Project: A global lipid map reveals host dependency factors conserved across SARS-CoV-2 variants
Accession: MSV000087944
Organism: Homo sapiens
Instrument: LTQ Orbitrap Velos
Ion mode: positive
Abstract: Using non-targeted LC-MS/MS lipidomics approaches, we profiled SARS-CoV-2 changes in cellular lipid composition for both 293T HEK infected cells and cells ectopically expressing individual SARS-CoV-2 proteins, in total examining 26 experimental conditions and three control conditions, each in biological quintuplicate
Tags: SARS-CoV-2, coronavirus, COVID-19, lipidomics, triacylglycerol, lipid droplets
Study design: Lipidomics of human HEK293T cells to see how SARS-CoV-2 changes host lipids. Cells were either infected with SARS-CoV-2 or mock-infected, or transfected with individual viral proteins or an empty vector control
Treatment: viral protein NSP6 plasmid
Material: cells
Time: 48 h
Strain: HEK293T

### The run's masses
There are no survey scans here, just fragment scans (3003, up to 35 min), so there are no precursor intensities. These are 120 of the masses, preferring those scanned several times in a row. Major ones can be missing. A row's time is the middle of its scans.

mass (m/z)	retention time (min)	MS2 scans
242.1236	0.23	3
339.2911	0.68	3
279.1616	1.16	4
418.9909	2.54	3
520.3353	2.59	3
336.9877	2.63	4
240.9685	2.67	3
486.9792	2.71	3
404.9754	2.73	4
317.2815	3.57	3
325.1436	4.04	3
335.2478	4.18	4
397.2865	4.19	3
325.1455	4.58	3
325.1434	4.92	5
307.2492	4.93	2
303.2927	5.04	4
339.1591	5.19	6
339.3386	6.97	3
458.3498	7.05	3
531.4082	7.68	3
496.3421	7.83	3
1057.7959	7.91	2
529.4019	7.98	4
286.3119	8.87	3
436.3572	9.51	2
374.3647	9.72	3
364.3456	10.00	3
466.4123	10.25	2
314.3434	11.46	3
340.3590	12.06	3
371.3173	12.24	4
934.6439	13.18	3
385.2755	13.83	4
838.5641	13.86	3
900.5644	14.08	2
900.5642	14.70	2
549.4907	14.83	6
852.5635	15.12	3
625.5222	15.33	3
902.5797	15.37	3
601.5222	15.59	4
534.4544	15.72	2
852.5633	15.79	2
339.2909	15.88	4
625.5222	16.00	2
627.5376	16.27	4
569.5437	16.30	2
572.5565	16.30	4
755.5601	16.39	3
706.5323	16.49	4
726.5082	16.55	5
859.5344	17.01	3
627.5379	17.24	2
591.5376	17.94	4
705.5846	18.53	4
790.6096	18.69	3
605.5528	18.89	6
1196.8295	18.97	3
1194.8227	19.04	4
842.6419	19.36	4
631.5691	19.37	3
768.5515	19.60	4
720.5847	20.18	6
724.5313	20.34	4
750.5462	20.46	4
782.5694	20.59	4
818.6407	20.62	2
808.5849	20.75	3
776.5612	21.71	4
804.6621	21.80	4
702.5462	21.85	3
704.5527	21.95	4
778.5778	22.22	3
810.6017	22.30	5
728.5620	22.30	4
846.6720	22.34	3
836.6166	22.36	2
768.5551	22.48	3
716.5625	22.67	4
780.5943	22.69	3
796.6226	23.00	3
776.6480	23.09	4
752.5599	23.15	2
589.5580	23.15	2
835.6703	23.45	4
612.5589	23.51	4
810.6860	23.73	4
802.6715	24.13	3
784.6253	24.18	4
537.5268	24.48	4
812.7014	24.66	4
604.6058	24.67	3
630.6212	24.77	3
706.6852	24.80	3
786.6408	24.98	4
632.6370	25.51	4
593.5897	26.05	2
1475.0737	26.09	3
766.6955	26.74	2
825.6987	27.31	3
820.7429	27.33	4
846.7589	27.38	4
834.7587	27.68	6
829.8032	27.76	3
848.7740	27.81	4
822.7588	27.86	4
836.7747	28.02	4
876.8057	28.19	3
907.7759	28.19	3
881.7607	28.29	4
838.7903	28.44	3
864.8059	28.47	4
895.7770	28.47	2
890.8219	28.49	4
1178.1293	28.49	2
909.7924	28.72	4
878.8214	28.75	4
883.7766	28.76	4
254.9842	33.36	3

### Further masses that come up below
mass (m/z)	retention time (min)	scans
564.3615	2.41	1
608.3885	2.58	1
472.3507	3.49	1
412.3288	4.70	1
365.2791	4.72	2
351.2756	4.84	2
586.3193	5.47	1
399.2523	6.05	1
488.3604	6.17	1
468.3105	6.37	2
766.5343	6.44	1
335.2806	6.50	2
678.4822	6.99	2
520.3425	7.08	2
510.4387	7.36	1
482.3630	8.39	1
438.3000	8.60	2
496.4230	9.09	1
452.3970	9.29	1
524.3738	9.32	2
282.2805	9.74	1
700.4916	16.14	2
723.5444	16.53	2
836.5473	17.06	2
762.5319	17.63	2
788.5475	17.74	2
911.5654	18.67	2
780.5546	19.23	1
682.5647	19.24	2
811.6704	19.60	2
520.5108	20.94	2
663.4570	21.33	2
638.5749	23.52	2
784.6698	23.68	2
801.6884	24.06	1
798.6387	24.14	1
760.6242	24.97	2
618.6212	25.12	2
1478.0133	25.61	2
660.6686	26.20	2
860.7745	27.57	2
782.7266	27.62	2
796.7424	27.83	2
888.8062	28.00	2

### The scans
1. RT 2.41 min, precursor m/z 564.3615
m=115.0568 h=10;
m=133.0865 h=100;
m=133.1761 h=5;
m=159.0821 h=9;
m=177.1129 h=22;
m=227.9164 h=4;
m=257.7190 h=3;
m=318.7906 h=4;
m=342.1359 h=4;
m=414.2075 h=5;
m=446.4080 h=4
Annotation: [M+NH4]+ of C24H50O13, probably dodecaethylene glycol, OCCOCCOCCOCCOCCOCCOCCOCCOCCOCCOCCOCCO. (p = 0.73).
Candidates for C24H50O13 [M+NH4]+, with the chance of each: dodecaethylene glycol, OCCOCCOCCOCCOCCOCCOCCOCCOCCOCCOCCOCCO, p=0.73; other, p=0.27
Fragment ions: 177.1129: C8H17O4+ (*CCOCCOCCOCCO); 159.0821: C11H11O+; 133.0865: C6H13O3+ (*CCOCCOCCO)

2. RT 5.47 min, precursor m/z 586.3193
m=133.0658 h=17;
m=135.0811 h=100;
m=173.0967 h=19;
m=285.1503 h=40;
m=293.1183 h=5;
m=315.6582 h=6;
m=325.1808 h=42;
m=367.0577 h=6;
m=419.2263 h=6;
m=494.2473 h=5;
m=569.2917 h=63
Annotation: Tentatively CC(C)(c1ccc(O)cc1)c1ccc(OCC(O)COc2ccc(C(C)(C)c3ccc(OCC4CO4)cc3)cc2)cc1 or a related isomer (C36H40O6, [M+NH4]+). (p = 0.50). Likely class: Benzene and substituted derivatives.
Candidates for C36H40O6 [M+NH4]+, with the chance of each: CC(C)(c1ccc(O)cc1)c1ccc(OCC(O)COc2ccc(C(C)(C)c3ccc(OCC4CO4)cc3)cc2)cc1, p=0.39; CC1(C)c2ccc(cc2)OCC(O)COc2ccc(cc2)C(C)(C)c2ccc(cc2)OCC(O)COc2ccc1cc2, p=0.32; other, p=0.29
Fragment ions: 569.2917: C36H41O6+ loss of NH3; 325.1808: C21H25O3+; 293.1183: C19H17O3+; 285.1503: C18H21O3+; 173.0967: C12H13O+; 135.0811: C9H11O+; 133.0658: C9H9O+

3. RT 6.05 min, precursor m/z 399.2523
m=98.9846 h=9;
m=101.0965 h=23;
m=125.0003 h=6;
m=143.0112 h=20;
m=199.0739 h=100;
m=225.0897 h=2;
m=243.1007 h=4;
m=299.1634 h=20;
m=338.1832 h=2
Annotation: Tri(butoxyethyl)phosphate, C18H39O7P, [M+H]+, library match (level 2). SMILES CCCCOCCOP(=O)(OCCOCCCC)OCCOCCCC Regioisomers cannot be ruled out by MS2.
Fragment ions: 299.1634: C12H28O6P+ (*OP(=O)(OCCOCCCC)OCCOCCCC); 243.1007: C8H20O6P+; 225.0897: C8H18O5P+; 199.0739: C6H16O5P+; 143.0112: C2H8O5P+; 125.0003: C2H6O4P+; 101.0965: C6H13O+ (*CCOCCCC); 98.9846: H4O4P+

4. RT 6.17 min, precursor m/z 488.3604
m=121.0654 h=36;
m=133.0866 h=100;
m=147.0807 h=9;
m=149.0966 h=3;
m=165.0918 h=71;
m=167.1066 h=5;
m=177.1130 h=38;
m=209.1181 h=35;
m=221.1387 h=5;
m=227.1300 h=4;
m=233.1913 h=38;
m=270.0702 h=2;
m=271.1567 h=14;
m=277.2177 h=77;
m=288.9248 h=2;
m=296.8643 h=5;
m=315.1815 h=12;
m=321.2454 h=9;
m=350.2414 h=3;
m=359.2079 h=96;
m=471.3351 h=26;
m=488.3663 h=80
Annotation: [M+NH4]+ of C26H46O7, probably CC(C)(C)CC(C)(C)c1ccc(OCCOCCOCCOCCOCCOCCO)cc1. (p = 0.73). Likely class: Benzene and substituted derivatives.
Candidates for C26H46O7 [M+NH4]+, with the chance of each: CC(C)(C)CC(C)(C)c1ccc(OCCOCCOCCOCCOCCOCCO)cc1, p=0.73; other, p=0.27
Fragment ions: 488.3663: C26H50NO7+ precursor; 471.3351: C26H47O7+ loss of NH3; 359.2079: C18H31O7+ (*c1ccc(OCCOCCOCCOCCOCCOCCO)cc1); 315.1815: C16H27O6+; 233.1913: C16H25O+ (*CCOc1ccc(C(C)(C)CC(C)(C)C)cc1); 209.1181: C12H17O3+; 165.0918: C10H13O2+; 147.0807: C10H11O+; 121.0654: C8H9O+

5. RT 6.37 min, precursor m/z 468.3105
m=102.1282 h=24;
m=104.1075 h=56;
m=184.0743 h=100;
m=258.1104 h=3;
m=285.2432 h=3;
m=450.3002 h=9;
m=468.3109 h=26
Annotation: [M+H]+ of LPC 14:0, C22H46NO7P (rule-based lipid annotation).
Fragment ions: 468.3109: C22H47NO7P+ precursor; 450.3002: C22H45NO6P+ loss of H2O; 184.0743: C5H15NO4P+; 104.1075: C5H14NO+; 102.1282: C6H16N+

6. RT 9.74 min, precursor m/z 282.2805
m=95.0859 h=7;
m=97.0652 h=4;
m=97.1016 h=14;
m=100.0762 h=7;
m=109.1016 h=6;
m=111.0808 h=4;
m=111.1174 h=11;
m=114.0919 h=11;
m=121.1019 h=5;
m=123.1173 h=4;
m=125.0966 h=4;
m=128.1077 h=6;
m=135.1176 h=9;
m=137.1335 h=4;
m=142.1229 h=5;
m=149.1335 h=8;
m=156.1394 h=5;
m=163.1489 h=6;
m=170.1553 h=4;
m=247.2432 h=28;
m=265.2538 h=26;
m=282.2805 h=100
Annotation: [M+H]+ of FA 18:1 amide, C18H35NO; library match, given at the level the spectrum supports. The chain is known only by its carbons and double bonds.
Fragment ions: 282.2805: C18H36NO+ precursor; 265.2538: C18H33O+ loss of NH3; 247.2432: C18H31+ loss of H2O + NH3; 170.1553: C10H20NO+; 156.1394: C9H18NO+; 149.1335: C11H17+; 142.1229: C8H16NO+; 137.1335: C10H17+; 135.1176: C10H15+; 128.1077: C7H14NO+; 125.0966: C8H13O+; 123.1173: C9H15+; 121.1019: C9H13+; 114.0919: C6H12NO+; 111.1174: C8H15+; 111.0808: C7H11O+; 109.1016: C8H13+; 100.0762: C5H10NO+; 97.1016: C7H13+; 97.0652: C6H9O+; 95.0859: C7H11+

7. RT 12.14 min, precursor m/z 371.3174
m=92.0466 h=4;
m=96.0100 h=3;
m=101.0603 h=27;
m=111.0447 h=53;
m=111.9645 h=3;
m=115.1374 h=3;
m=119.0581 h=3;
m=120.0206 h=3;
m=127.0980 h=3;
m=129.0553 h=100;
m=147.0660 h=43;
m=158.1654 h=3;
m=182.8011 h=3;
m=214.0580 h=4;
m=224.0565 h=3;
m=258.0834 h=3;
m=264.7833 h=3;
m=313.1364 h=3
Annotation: [M+H]+ of C22H42O4, probably Di(2-ethylhexyl) adipate, CCCCC(CC)COC(=O)CCCCC(=O)OCC(CC)CCCC. (p = 0.74).
Candidates for C22H42O4 [M+H]+, with the chance of each: Di(2-ethylhexyl) adipate, CCCCC(CC)COC(=O)CCCCC(=O)OCC(CC)CCCC, p=0.74; Dioctyl adipate, CCCCCCCCOC(=O)CCCCC(=O)OCCCCCCCC, p=0.07; other, p=0.19
Fragment ions: 147.0660: C6H11O4+; 129.0553: C6H9O3+; 111.0447: C6H7O2+; 101.0603: C5H9O2+

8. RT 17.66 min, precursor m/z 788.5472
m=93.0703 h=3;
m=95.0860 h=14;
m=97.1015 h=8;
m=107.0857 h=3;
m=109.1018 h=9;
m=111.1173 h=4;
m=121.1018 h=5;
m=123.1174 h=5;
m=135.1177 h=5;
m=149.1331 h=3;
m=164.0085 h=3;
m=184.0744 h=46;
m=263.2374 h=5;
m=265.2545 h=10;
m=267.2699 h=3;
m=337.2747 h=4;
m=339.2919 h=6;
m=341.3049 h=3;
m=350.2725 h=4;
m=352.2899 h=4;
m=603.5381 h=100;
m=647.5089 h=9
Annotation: Lipid: PS 36:2 (C42H78NO10P, [M+H]+). Only the total of carbons and double bonds is known.
Fragment ions: 603.5381: C39H71O4+; 339.2919: C21H39O3+; 337.2747: C21H37O3+; 265.2545: C18H33O+; 135.1177: C10H15+; 123.1174: C9H15+; 121.1018: C9H13+; 109.1018: C8H13+; 97.1015: C7H13+; 95.0860: C7H11+

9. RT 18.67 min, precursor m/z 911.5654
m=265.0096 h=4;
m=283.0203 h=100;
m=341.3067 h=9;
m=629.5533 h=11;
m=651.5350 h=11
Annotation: [M+Na]+ of PI 38:3, C47H85O13P. (p = 0.96).
Fragment ions: 341.3067: C21H41O3+; 283.0203: C6H13NaO9P+

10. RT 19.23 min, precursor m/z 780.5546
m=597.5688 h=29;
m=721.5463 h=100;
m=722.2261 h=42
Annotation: Tentatively the lipid PC 34:2 (C42H80NO8P, [M+Na]+). This scan alone may not settle the call. (p = 0.57).
Fragment ions: 721.5463: C42H76NO6P+•

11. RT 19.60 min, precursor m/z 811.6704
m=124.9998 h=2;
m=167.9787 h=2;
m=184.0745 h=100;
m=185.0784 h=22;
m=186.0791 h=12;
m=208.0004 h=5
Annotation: Lipid: SM 42:3;O2 (C47H91N2O6P, [M+H]+). Only the total of carbons and double bonds is known.
Fragment ions: 184.0745: C5H15NO4P+

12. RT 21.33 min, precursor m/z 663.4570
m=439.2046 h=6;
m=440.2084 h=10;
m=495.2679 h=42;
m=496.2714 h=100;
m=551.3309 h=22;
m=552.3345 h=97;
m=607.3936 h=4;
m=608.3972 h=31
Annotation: [M+H]+ of C42H63O4P, probably Tris(2,4-di-tert-butylphenyl)phosphate, CC(C)(C)c1ccc(OP(=O)(Oc2ccc(C(C)(C)C)cc2C(C)(C)C)Oc2ccc(C(C)(C)C)cc2C(C)(C)C)c(C(C)(C)C)c1.

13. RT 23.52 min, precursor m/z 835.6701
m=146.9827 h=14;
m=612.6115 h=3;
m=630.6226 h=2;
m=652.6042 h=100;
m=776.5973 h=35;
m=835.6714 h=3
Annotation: [M+Na]+ of SM 42:2;O2, C47H93N2O6P. (p = 0.95).
Fragment ions: 835.6714: C47H93N2NaO6P+ precursor; 776.5973: C44H84NNaO6P+ loss of C3H9N; 146.9827: C2H5NaO4P+

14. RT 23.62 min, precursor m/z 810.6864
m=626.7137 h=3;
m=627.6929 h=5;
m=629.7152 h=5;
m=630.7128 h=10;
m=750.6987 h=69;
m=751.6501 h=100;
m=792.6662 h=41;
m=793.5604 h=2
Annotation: Probably HexCer 42:2;O2, C48H91NO8, as [M+H]+. This scan alone may not settle the call. (p = 0.80).
Fragment ions: 751.6501: C46H87O7+ loss of C2H5NO

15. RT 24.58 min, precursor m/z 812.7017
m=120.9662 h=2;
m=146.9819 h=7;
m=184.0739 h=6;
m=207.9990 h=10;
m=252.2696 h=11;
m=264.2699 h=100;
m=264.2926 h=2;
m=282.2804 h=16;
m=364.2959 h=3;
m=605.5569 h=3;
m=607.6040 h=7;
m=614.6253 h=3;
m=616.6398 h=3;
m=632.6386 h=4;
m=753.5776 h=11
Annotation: Level 3: HexCer 18:1;O2/24:0 | C48H93NO8 | [M+H]+.
Fragment ions: 632.6386: C42H82NO2+; 607.6040: C40H79O3+; 282.2804: C18H36NO+; 264.2699: C18H34N+; 252.2696: C17H34N+

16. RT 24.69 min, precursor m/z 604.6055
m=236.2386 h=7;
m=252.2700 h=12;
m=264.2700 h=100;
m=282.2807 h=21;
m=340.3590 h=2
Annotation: ceramide; Cer 18:1;O2/22:0; C40H79NO3; [M+H-H2O]+. Double-bond positions are not determined.
Fragment ions: 282.2807: C18H36NO+; 264.2700: C18H34N+; 252.2700: C17H34N+; 236.2386: C16H30N+

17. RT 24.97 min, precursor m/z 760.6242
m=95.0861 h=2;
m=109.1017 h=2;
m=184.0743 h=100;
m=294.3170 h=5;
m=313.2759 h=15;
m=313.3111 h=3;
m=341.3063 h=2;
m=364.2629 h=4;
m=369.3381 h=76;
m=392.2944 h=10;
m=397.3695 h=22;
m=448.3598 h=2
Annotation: Level 3: PC O-35:1 | C43H86NO7P | [M+H]+.
Fragment ions: 397.3695: C25H49O3+; 392.2944: C20H43NO4P+; 369.3381: C23H45O3+; 313.2759: C19H37O3+; 294.3170: C20H40N+; 184.0743: C5H15NO4P+

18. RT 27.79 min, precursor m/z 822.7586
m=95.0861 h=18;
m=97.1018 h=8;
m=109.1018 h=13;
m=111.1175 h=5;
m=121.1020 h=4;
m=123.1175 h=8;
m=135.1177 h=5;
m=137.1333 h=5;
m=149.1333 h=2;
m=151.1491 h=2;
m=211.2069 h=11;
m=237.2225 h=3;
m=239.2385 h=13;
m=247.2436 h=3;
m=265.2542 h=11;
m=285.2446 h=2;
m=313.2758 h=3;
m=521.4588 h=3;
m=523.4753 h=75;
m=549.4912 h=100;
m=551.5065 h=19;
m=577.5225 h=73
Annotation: Level 3: TG 48:1 | C51H96O6 | [M+NH4]+. Sum composition; the individual chains are not resolved.
Fragment ions: 577.5225: C37H69O4+; 551.5065: C35H67O4+; 549.4912: C35H65O4+; 523.4753: C33H63O4+; 265.2542: C18H33O+; 239.2385: C16H31O+; 211.2069: C14H27O+; 137.1333: C10H17+; 135.1177: C10H15+; 123.1175: C9H15+; 121.1020: C9H13+; 111.1175: C8H15+; 109.1018: C8H13+; 97.1018: C7H13+; 95.0861: C7H11+

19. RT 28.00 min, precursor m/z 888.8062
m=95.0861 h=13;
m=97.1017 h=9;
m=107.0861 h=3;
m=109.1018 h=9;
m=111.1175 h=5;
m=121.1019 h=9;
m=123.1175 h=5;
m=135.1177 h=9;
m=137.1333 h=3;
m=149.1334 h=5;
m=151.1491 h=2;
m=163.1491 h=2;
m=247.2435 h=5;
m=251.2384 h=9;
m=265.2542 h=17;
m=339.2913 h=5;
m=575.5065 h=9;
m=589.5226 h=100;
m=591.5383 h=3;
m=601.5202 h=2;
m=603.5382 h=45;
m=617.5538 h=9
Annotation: [M+NH4]+ of TG 53:3, C56H102O6 (rule-based lipid annotation). Only the total of carbons and double bonds is known.
Fragment ions: 617.5538: C40H73O4+; 603.5382: C39H71O4+; 589.5226: C38H69O4+; 575.5065: C37H67O4+; 339.2913: C21H39O3+; 265.2542: C18H33O+; 251.2384: C17H31O+; 247.2435: C18H31+; 149.1334: C11H17+; 135.1177: C10H15+; 123.1175: C9H15+; 121.1019: C9H13+; 111.1175: C8H15+; 109.1018: C8H13+; 97.1017: C7H13+; 95.0861: C7H11+

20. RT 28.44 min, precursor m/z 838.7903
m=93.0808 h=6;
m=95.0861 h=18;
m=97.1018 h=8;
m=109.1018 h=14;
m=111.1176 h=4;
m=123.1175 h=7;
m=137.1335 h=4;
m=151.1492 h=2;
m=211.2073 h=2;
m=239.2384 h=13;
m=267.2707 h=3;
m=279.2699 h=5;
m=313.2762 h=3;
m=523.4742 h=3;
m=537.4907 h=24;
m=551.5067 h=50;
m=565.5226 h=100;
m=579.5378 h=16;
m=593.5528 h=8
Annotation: Level 3: TG 49:0 | C52H100O6 | [M+NH4]+. Sum composition; the individual chains are not resolved.
Fragment ions: 593.5528: C38H73O4+; 579.5378: C37H71O4+; 565.5226: C36H69O4+; 551.5067: C35H67O4+; 537.4907: C34H65O4+; 279.2699: C19H35O+; 239.2384: C16H31O+; 137.1335: C10H17+; 123.1175: C9H15+; 111.1176: C8H15+; 109.1018: C8H13+; 97.1018: C7H13+; 95.0861: C7H11+

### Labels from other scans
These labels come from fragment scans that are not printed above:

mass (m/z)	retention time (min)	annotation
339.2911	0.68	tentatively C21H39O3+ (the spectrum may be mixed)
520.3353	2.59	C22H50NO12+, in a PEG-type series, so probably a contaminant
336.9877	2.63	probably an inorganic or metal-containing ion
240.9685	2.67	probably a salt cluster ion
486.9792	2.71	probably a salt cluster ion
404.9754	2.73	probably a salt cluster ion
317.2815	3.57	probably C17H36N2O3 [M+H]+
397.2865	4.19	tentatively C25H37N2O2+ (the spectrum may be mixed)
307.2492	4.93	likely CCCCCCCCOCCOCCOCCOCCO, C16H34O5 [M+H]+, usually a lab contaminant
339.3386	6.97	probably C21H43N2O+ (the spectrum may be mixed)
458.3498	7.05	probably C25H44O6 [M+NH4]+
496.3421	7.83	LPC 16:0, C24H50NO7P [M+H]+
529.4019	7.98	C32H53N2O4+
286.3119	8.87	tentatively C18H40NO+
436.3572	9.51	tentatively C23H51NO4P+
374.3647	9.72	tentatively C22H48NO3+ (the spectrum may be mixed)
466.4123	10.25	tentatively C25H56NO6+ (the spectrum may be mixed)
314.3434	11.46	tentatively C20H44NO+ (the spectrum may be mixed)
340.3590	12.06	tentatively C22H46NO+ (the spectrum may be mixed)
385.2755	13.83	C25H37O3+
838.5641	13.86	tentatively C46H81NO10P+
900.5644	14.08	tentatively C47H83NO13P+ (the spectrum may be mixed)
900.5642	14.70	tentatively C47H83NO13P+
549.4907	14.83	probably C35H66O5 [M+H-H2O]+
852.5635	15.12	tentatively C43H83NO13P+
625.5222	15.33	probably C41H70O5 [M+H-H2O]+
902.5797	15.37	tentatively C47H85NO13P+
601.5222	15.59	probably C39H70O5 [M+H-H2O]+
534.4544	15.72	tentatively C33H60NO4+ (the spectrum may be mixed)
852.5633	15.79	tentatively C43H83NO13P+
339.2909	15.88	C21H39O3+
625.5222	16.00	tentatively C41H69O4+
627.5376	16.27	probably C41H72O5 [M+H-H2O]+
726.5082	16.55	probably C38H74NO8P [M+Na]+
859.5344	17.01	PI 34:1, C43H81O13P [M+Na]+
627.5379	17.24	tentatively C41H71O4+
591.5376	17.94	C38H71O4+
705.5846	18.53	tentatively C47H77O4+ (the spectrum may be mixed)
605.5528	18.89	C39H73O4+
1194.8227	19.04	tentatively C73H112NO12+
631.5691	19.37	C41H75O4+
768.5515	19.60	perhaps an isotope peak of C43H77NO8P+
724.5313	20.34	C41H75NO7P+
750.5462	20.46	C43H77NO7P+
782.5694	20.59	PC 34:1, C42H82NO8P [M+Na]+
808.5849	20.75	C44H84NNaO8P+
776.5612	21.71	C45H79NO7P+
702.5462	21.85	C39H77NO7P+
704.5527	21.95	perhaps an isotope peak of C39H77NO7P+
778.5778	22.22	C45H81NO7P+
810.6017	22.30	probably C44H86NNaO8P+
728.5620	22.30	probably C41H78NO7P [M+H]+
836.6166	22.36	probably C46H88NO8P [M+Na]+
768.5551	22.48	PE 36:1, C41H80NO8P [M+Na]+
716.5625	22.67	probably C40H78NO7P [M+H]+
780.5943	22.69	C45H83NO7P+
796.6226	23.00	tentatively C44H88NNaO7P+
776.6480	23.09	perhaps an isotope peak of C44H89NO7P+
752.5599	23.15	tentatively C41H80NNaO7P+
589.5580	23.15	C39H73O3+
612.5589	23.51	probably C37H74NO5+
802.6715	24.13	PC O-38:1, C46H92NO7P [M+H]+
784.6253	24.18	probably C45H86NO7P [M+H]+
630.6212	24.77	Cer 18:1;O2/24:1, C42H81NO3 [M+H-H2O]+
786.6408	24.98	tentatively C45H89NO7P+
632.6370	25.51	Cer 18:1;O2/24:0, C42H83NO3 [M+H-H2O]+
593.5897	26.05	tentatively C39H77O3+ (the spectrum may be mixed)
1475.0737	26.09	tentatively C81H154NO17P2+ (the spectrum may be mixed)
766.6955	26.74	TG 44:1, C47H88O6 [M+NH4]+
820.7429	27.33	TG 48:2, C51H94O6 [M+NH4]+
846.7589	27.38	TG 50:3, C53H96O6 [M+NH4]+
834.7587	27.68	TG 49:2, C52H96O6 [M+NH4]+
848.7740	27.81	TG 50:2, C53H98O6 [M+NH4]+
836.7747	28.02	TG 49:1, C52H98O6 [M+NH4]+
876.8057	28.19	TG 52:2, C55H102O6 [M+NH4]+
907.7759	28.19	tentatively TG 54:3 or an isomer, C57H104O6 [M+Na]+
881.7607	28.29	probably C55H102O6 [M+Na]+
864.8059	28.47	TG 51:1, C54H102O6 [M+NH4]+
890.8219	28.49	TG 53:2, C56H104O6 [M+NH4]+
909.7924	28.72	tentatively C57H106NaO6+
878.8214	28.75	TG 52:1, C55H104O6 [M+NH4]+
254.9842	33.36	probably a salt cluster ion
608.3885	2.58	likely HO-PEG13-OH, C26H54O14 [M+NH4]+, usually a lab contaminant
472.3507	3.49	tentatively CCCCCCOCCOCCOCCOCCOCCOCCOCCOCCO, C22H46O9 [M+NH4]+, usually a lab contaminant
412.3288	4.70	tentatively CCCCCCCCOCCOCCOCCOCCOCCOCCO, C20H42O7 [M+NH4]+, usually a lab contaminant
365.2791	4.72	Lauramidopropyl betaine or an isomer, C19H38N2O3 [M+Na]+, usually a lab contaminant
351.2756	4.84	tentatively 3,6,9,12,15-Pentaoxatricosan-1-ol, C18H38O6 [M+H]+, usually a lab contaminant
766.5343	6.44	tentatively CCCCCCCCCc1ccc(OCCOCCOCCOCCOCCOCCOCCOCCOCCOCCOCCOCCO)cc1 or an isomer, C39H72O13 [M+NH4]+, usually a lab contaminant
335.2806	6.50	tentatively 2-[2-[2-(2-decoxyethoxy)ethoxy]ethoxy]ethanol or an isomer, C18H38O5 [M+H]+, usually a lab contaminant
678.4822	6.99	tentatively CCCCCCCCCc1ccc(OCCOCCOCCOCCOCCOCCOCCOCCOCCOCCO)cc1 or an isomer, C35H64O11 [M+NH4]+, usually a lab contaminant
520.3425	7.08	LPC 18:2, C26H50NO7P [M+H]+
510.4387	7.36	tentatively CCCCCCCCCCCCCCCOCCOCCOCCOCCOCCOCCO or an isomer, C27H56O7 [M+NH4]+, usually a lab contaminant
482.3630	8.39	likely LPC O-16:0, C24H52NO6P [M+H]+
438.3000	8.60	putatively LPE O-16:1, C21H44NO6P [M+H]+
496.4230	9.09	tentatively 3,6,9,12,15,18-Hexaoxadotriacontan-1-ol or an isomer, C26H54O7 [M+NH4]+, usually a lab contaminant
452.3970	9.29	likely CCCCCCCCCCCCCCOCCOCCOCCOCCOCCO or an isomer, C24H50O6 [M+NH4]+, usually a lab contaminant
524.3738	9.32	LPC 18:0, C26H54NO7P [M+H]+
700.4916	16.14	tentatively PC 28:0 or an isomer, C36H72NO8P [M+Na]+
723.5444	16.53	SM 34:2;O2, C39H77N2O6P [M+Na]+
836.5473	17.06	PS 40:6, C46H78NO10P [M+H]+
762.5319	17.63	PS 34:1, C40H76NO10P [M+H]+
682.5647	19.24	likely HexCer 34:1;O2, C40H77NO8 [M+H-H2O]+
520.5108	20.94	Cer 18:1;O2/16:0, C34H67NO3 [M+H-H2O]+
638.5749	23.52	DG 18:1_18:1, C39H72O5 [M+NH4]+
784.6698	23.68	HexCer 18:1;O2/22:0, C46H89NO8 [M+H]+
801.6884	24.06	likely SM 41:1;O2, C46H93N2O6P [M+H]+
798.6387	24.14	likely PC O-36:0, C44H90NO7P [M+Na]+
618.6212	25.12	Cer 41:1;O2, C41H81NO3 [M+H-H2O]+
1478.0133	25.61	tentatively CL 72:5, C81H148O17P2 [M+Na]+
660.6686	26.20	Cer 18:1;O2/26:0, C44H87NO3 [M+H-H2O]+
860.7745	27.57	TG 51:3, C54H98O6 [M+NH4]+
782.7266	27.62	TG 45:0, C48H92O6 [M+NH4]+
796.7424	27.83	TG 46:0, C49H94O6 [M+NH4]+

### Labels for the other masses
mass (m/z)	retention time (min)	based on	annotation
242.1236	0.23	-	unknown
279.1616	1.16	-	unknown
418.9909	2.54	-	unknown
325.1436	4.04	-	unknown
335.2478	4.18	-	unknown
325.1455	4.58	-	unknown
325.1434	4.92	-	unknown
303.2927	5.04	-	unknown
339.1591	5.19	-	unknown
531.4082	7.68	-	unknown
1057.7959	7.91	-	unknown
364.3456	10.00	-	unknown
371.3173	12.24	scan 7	likely Di(2-ethylhexyl) adipate, C22H42O4 [M+H]+, usually a lab contaminant
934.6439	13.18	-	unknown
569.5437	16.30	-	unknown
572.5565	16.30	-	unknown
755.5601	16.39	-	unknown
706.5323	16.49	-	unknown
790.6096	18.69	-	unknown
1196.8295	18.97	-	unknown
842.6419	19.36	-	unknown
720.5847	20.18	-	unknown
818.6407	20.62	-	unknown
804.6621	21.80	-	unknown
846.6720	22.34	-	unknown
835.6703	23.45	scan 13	SM 42:2;O2, C47H93N2O6P [M+Na]+
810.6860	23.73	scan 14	likely HexCer 42:2;O2, C48H91NO8 [M+H]+
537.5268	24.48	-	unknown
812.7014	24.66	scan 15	HexCer 18:1;O2/24:0, C48H93NO8 [M+H]+
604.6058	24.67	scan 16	Cer 18:1;O2/22:0, C40H79NO3 [M+H-H2O]+
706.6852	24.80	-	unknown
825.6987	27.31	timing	probably [M+Na]+ of the molecule that gives 820.7429 (TG 48:2)
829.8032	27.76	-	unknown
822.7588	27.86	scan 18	TG 48:1, C51H96O6 [M+NH4]+
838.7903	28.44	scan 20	TG 49:0, C52H100O6 [M+NH4]+
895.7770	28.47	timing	probably [M+Na]+ of the molecule that gives 890.8219 (TG 53:2)
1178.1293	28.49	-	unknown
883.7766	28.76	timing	probably [M+Na]+ of the molecule that gives 878.8214 (TG 52:1)
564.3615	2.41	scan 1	likely dodecaethylene glycol, C24H50O13 [M+NH4]+, usually a lab contaminant
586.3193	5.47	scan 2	tentatively CC(C)(c1ccc(O)cc1)c1ccc(OCC(O)COc2ccc(C(C)(C)c3ccc(OCC4CO4)cc3)cc2)cc1 or an isomer, C36H40O6 [M+NH4]+, usually a lab contaminant
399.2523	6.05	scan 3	putatively Tri(butoxyethyl)phosphate, C18H39O7P [M+H]+, usually a lab contaminant
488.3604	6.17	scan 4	likely CC(C)(C)CC(C)(C)c1ccc(OCCOCCOCCOCCOCCOCCO)cc1, C26H46O7 [M+NH4]+, usually a lab contaminant
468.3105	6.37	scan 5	LPC 14:0, C22H46NO7P [M+H]+
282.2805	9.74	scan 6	putatively FA 18:1 amide, C18H35NO [M+H]+, usually a lab contaminant
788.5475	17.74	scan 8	PS 36:2, C42H78NO10P [M+H]+
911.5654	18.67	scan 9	PI 38:3, C47H85O13P [M+Na]+
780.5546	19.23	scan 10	tentatively PC 34:2, C42H80NO8P [M+Na]+
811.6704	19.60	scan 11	SM 42:3;O2, C47H91N2O6P [M+H]+
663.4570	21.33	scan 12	likely Tris(2,4-di-tert-butylphenyl)phosphate, C42H63O4P [M+H]+, usually a lab contaminant
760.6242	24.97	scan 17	PC O-35:1, C43H86NO7P [M+H]+
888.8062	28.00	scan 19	TG 53:3, C56H102O6 [M+NH4]+

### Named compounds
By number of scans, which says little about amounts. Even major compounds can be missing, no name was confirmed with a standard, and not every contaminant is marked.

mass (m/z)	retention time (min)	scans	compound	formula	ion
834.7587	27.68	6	TG 49:2	C52H96O6	[M+NH4]+
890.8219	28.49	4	TG 53:2	C56H104O6	[M+NH4]+
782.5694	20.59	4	PC 34:1	C42H82NO8P	[M+Na]+
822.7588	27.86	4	TG 48:1	C51H96O6	[M+NH4]+
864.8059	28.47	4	TG 51:1	C54H102O6	[M+NH4]+
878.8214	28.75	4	TG 52:1	C55H104O6	[M+NH4]+
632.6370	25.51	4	Cer 18:1;O2/24:0	C42H83NO3	[M+H-H2O]+
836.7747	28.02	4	TG 49:1	C52H98O6	[M+NH4]+
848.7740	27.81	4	TG 50:2	C53H98O6	[M+NH4]+
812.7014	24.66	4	HexCer 18:1;O2/24:0	C48H93NO8	[M+H]+
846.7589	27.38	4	TG 50:3	C53H96O6	[M+NH4]+
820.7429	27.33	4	TG 48:2	C51H94O6	[M+NH4]+
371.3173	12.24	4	likely Di(2-ethylhexyl) adipate, usually a lab contaminant	C22H42O4	[M+H]+
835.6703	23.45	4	SM 42:2;O2	C47H93N2O6P	[M+Na]+
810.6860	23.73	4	likely HexCer 42:2;O2	C48H91NO8	[M+H]+
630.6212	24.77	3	Cer 18:1;O2/24:1	C42H81NO3	[M+H-H2O]+
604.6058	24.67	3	Cer 18:1;O2/22:0	C40H79NO3	[M+H-H2O]+
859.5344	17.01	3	PI 34:1	C43H81O13P	[M+Na]+
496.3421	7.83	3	LPC 16:0	C24H50NO7P	[M+H]+
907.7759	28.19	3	tentatively TG 54:3 or an isomer	C57H104O6	[M+Na]+
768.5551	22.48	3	PE 36:1	C41H80NO8P	[M+Na]+
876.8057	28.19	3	TG 52:2	C55H102O6	[M+NH4]+
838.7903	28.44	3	TG 49:0	C52H100O6	[M+NH4]+
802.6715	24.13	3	PC O-38:1	C46H92NO7P	[M+H]+
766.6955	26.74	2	TG 44:1	C47H88O6	[M+NH4]+
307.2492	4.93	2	likely CCCCCCCCOCCOCCOCCOCCO, usually a lab contaminant	C16H34O5	[M+H]+
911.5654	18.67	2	PI 38:3	C47H85O13P	[M+Na]+
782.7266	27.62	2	TG 45:0	C48H92O6	[M+NH4]+
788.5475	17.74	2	PS 36:2	C42H78NO10P	[M+H]+
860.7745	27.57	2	TG 51:3	C54H98O6	[M+NH4]+
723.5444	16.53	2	SM 34:2;O2	C39H77N2O6P	[M+Na]+
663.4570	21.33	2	likely Tris(2,4-di-tert-butylphenyl)phosphate, usually a lab contaminant	C42H63O4P	[M+H]+
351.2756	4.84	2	tentatively 3,6,9,12,15-Pentaoxatricosan-1-ol, usually a lab contaminant	C18H38O6	[M+H]+
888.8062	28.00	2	TG 53:3	C56H102O6	[M+NH4]+
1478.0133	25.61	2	tentatively CL 72:5	C81H148O17P2	[M+Na]+
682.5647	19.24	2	likely HexCer 34:1;O2	C40H77NO8	[M+H-H2O]+
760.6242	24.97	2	PC O-35:1	C43H86NO7P	[M+H]+
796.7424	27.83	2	TG 46:0	C49H94O6	[M+NH4]+
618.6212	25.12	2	Cer 41:1;O2	C41H81NO3	[M+H-H2O]+
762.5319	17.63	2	PS 34:1	C40H76NO10P	[M+H]+
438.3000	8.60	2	putatively LPE O-16:1	C21H44NO6P	[M+H]+
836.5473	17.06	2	PS 40:6	C46H78NO10P	[M+H]+
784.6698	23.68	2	HexCer 18:1;O2/22:0	C46H89NO8	[M+H]+
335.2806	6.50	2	tentatively 2-[2-[2-(2-decoxyethoxy)ethoxy]ethoxy]ethanol or an isomer, usually a lab contaminant	C18H38O5	[M+H]+
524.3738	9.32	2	LPC 18:0	C26H54NO7P	[M+H]+
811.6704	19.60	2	SM 42:3;O2	C47H91N2O6P	[M+H]+
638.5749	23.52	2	DG 18:1_18:1	C39H72O5	[M+NH4]+
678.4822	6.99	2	tentatively CCCCCCCCCc1ccc(OCCOCCOCCOCCOCCOCCOCCOCCOCCOCCO)cc1 or an isomer, usually a lab contaminant	C35H64O11	[M+NH4]+
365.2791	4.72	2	Lauramidopropyl betaine or an isomer, usually a lab contaminant	C19H38N2O3	[M+Na]+
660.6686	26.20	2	Cer 18:1;O2/26:0	C44H87NO3	[M+H-H2O]+
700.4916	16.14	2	tentatively PC 28:0 or an isomer	C36H72NO8P	[M+Na]+
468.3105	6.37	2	LPC 14:0	C22H46NO7P	[M+H]+
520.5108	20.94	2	Cer 18:1;O2/16:0	C34H67NO3	[M+H-H2O]+
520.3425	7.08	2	LPC 18:2	C26H50NO7P	[M+H]+
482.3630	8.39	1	likely LPC O-16:0	C24H52NO6P	[M+H]+
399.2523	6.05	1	putatively Tri(butoxyethyl)phosphate, usually a lab contaminant	C18H39O7P	[M+H]+
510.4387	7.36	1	tentatively CCCCCCCCCCCCCCCOCCOCCOCCOCCOCCOCCO or an isomer, usually a lab contaminant	C27H56O7	[M+NH4]+
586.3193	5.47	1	tentatively CC(C)(c1ccc(O)cc1)c1ccc(OCC(O)COc2ccc(C(C)(C)c3ccc(OCC4CO4)cc3)cc2)cc1 or an isomer, usually a lab contaminant	C36H40O6	[M+NH4]+
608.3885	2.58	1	likely HO-PEG13-OH, usually a lab contaminant	C26H54O14	[M+NH4]+
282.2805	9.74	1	putatively FA 18:1 amide, usually a lab contaminant	C18H35NO	[M+H]+
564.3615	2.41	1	likely dodecaethylene glycol, usually a lab contaminant	C24H50O13	[M+NH4]+
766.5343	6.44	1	tentatively CCCCCCCCCc1ccc(OCCOCCOCCOCCOCCOCCOCCOCCOCCOCCOCCOCCO)cc1 or an isomer, usually a lab contaminant	C39H72O13	[M+NH4]+
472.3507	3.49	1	tentatively CCCCCCOCCOCCOCCOCCOCCOCCOCCOCCO, usually a lab contaminant	C22H46O9	[M+NH4]+
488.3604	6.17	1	likely CC(C)(C)CC(C)(C)c1ccc(OCCOCCOCCOCCOCCOCCO)cc1, usually a lab contaminant	C26H46O7	[M+NH4]+
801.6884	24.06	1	likely SM 41:1;O2	C46H93N2O6P	[M+H]+
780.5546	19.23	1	tentatively PC 34:2	C42H80NO8P	[M+Na]+
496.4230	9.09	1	tentatively 3,6,9,12,15,18-Hexaoxadotriacontan-1-ol or an isomer, usually a lab contaminant	C26H54O7	[M+NH4]+
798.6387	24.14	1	likely PC O-36:0	C44H90NO7P	[M+Na]+
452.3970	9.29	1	likely CCCCCCCCCCCCCCOCCOCCOCCOCCOCCO or an isomer, usually a lab contaminant	C24H50O6	[M+NH4]+
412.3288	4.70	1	tentatively CCCCCCCCOCCOCCOCCOCCOCCOCCO, usually a lab contaminant	C20H42O7	[M+NH4]+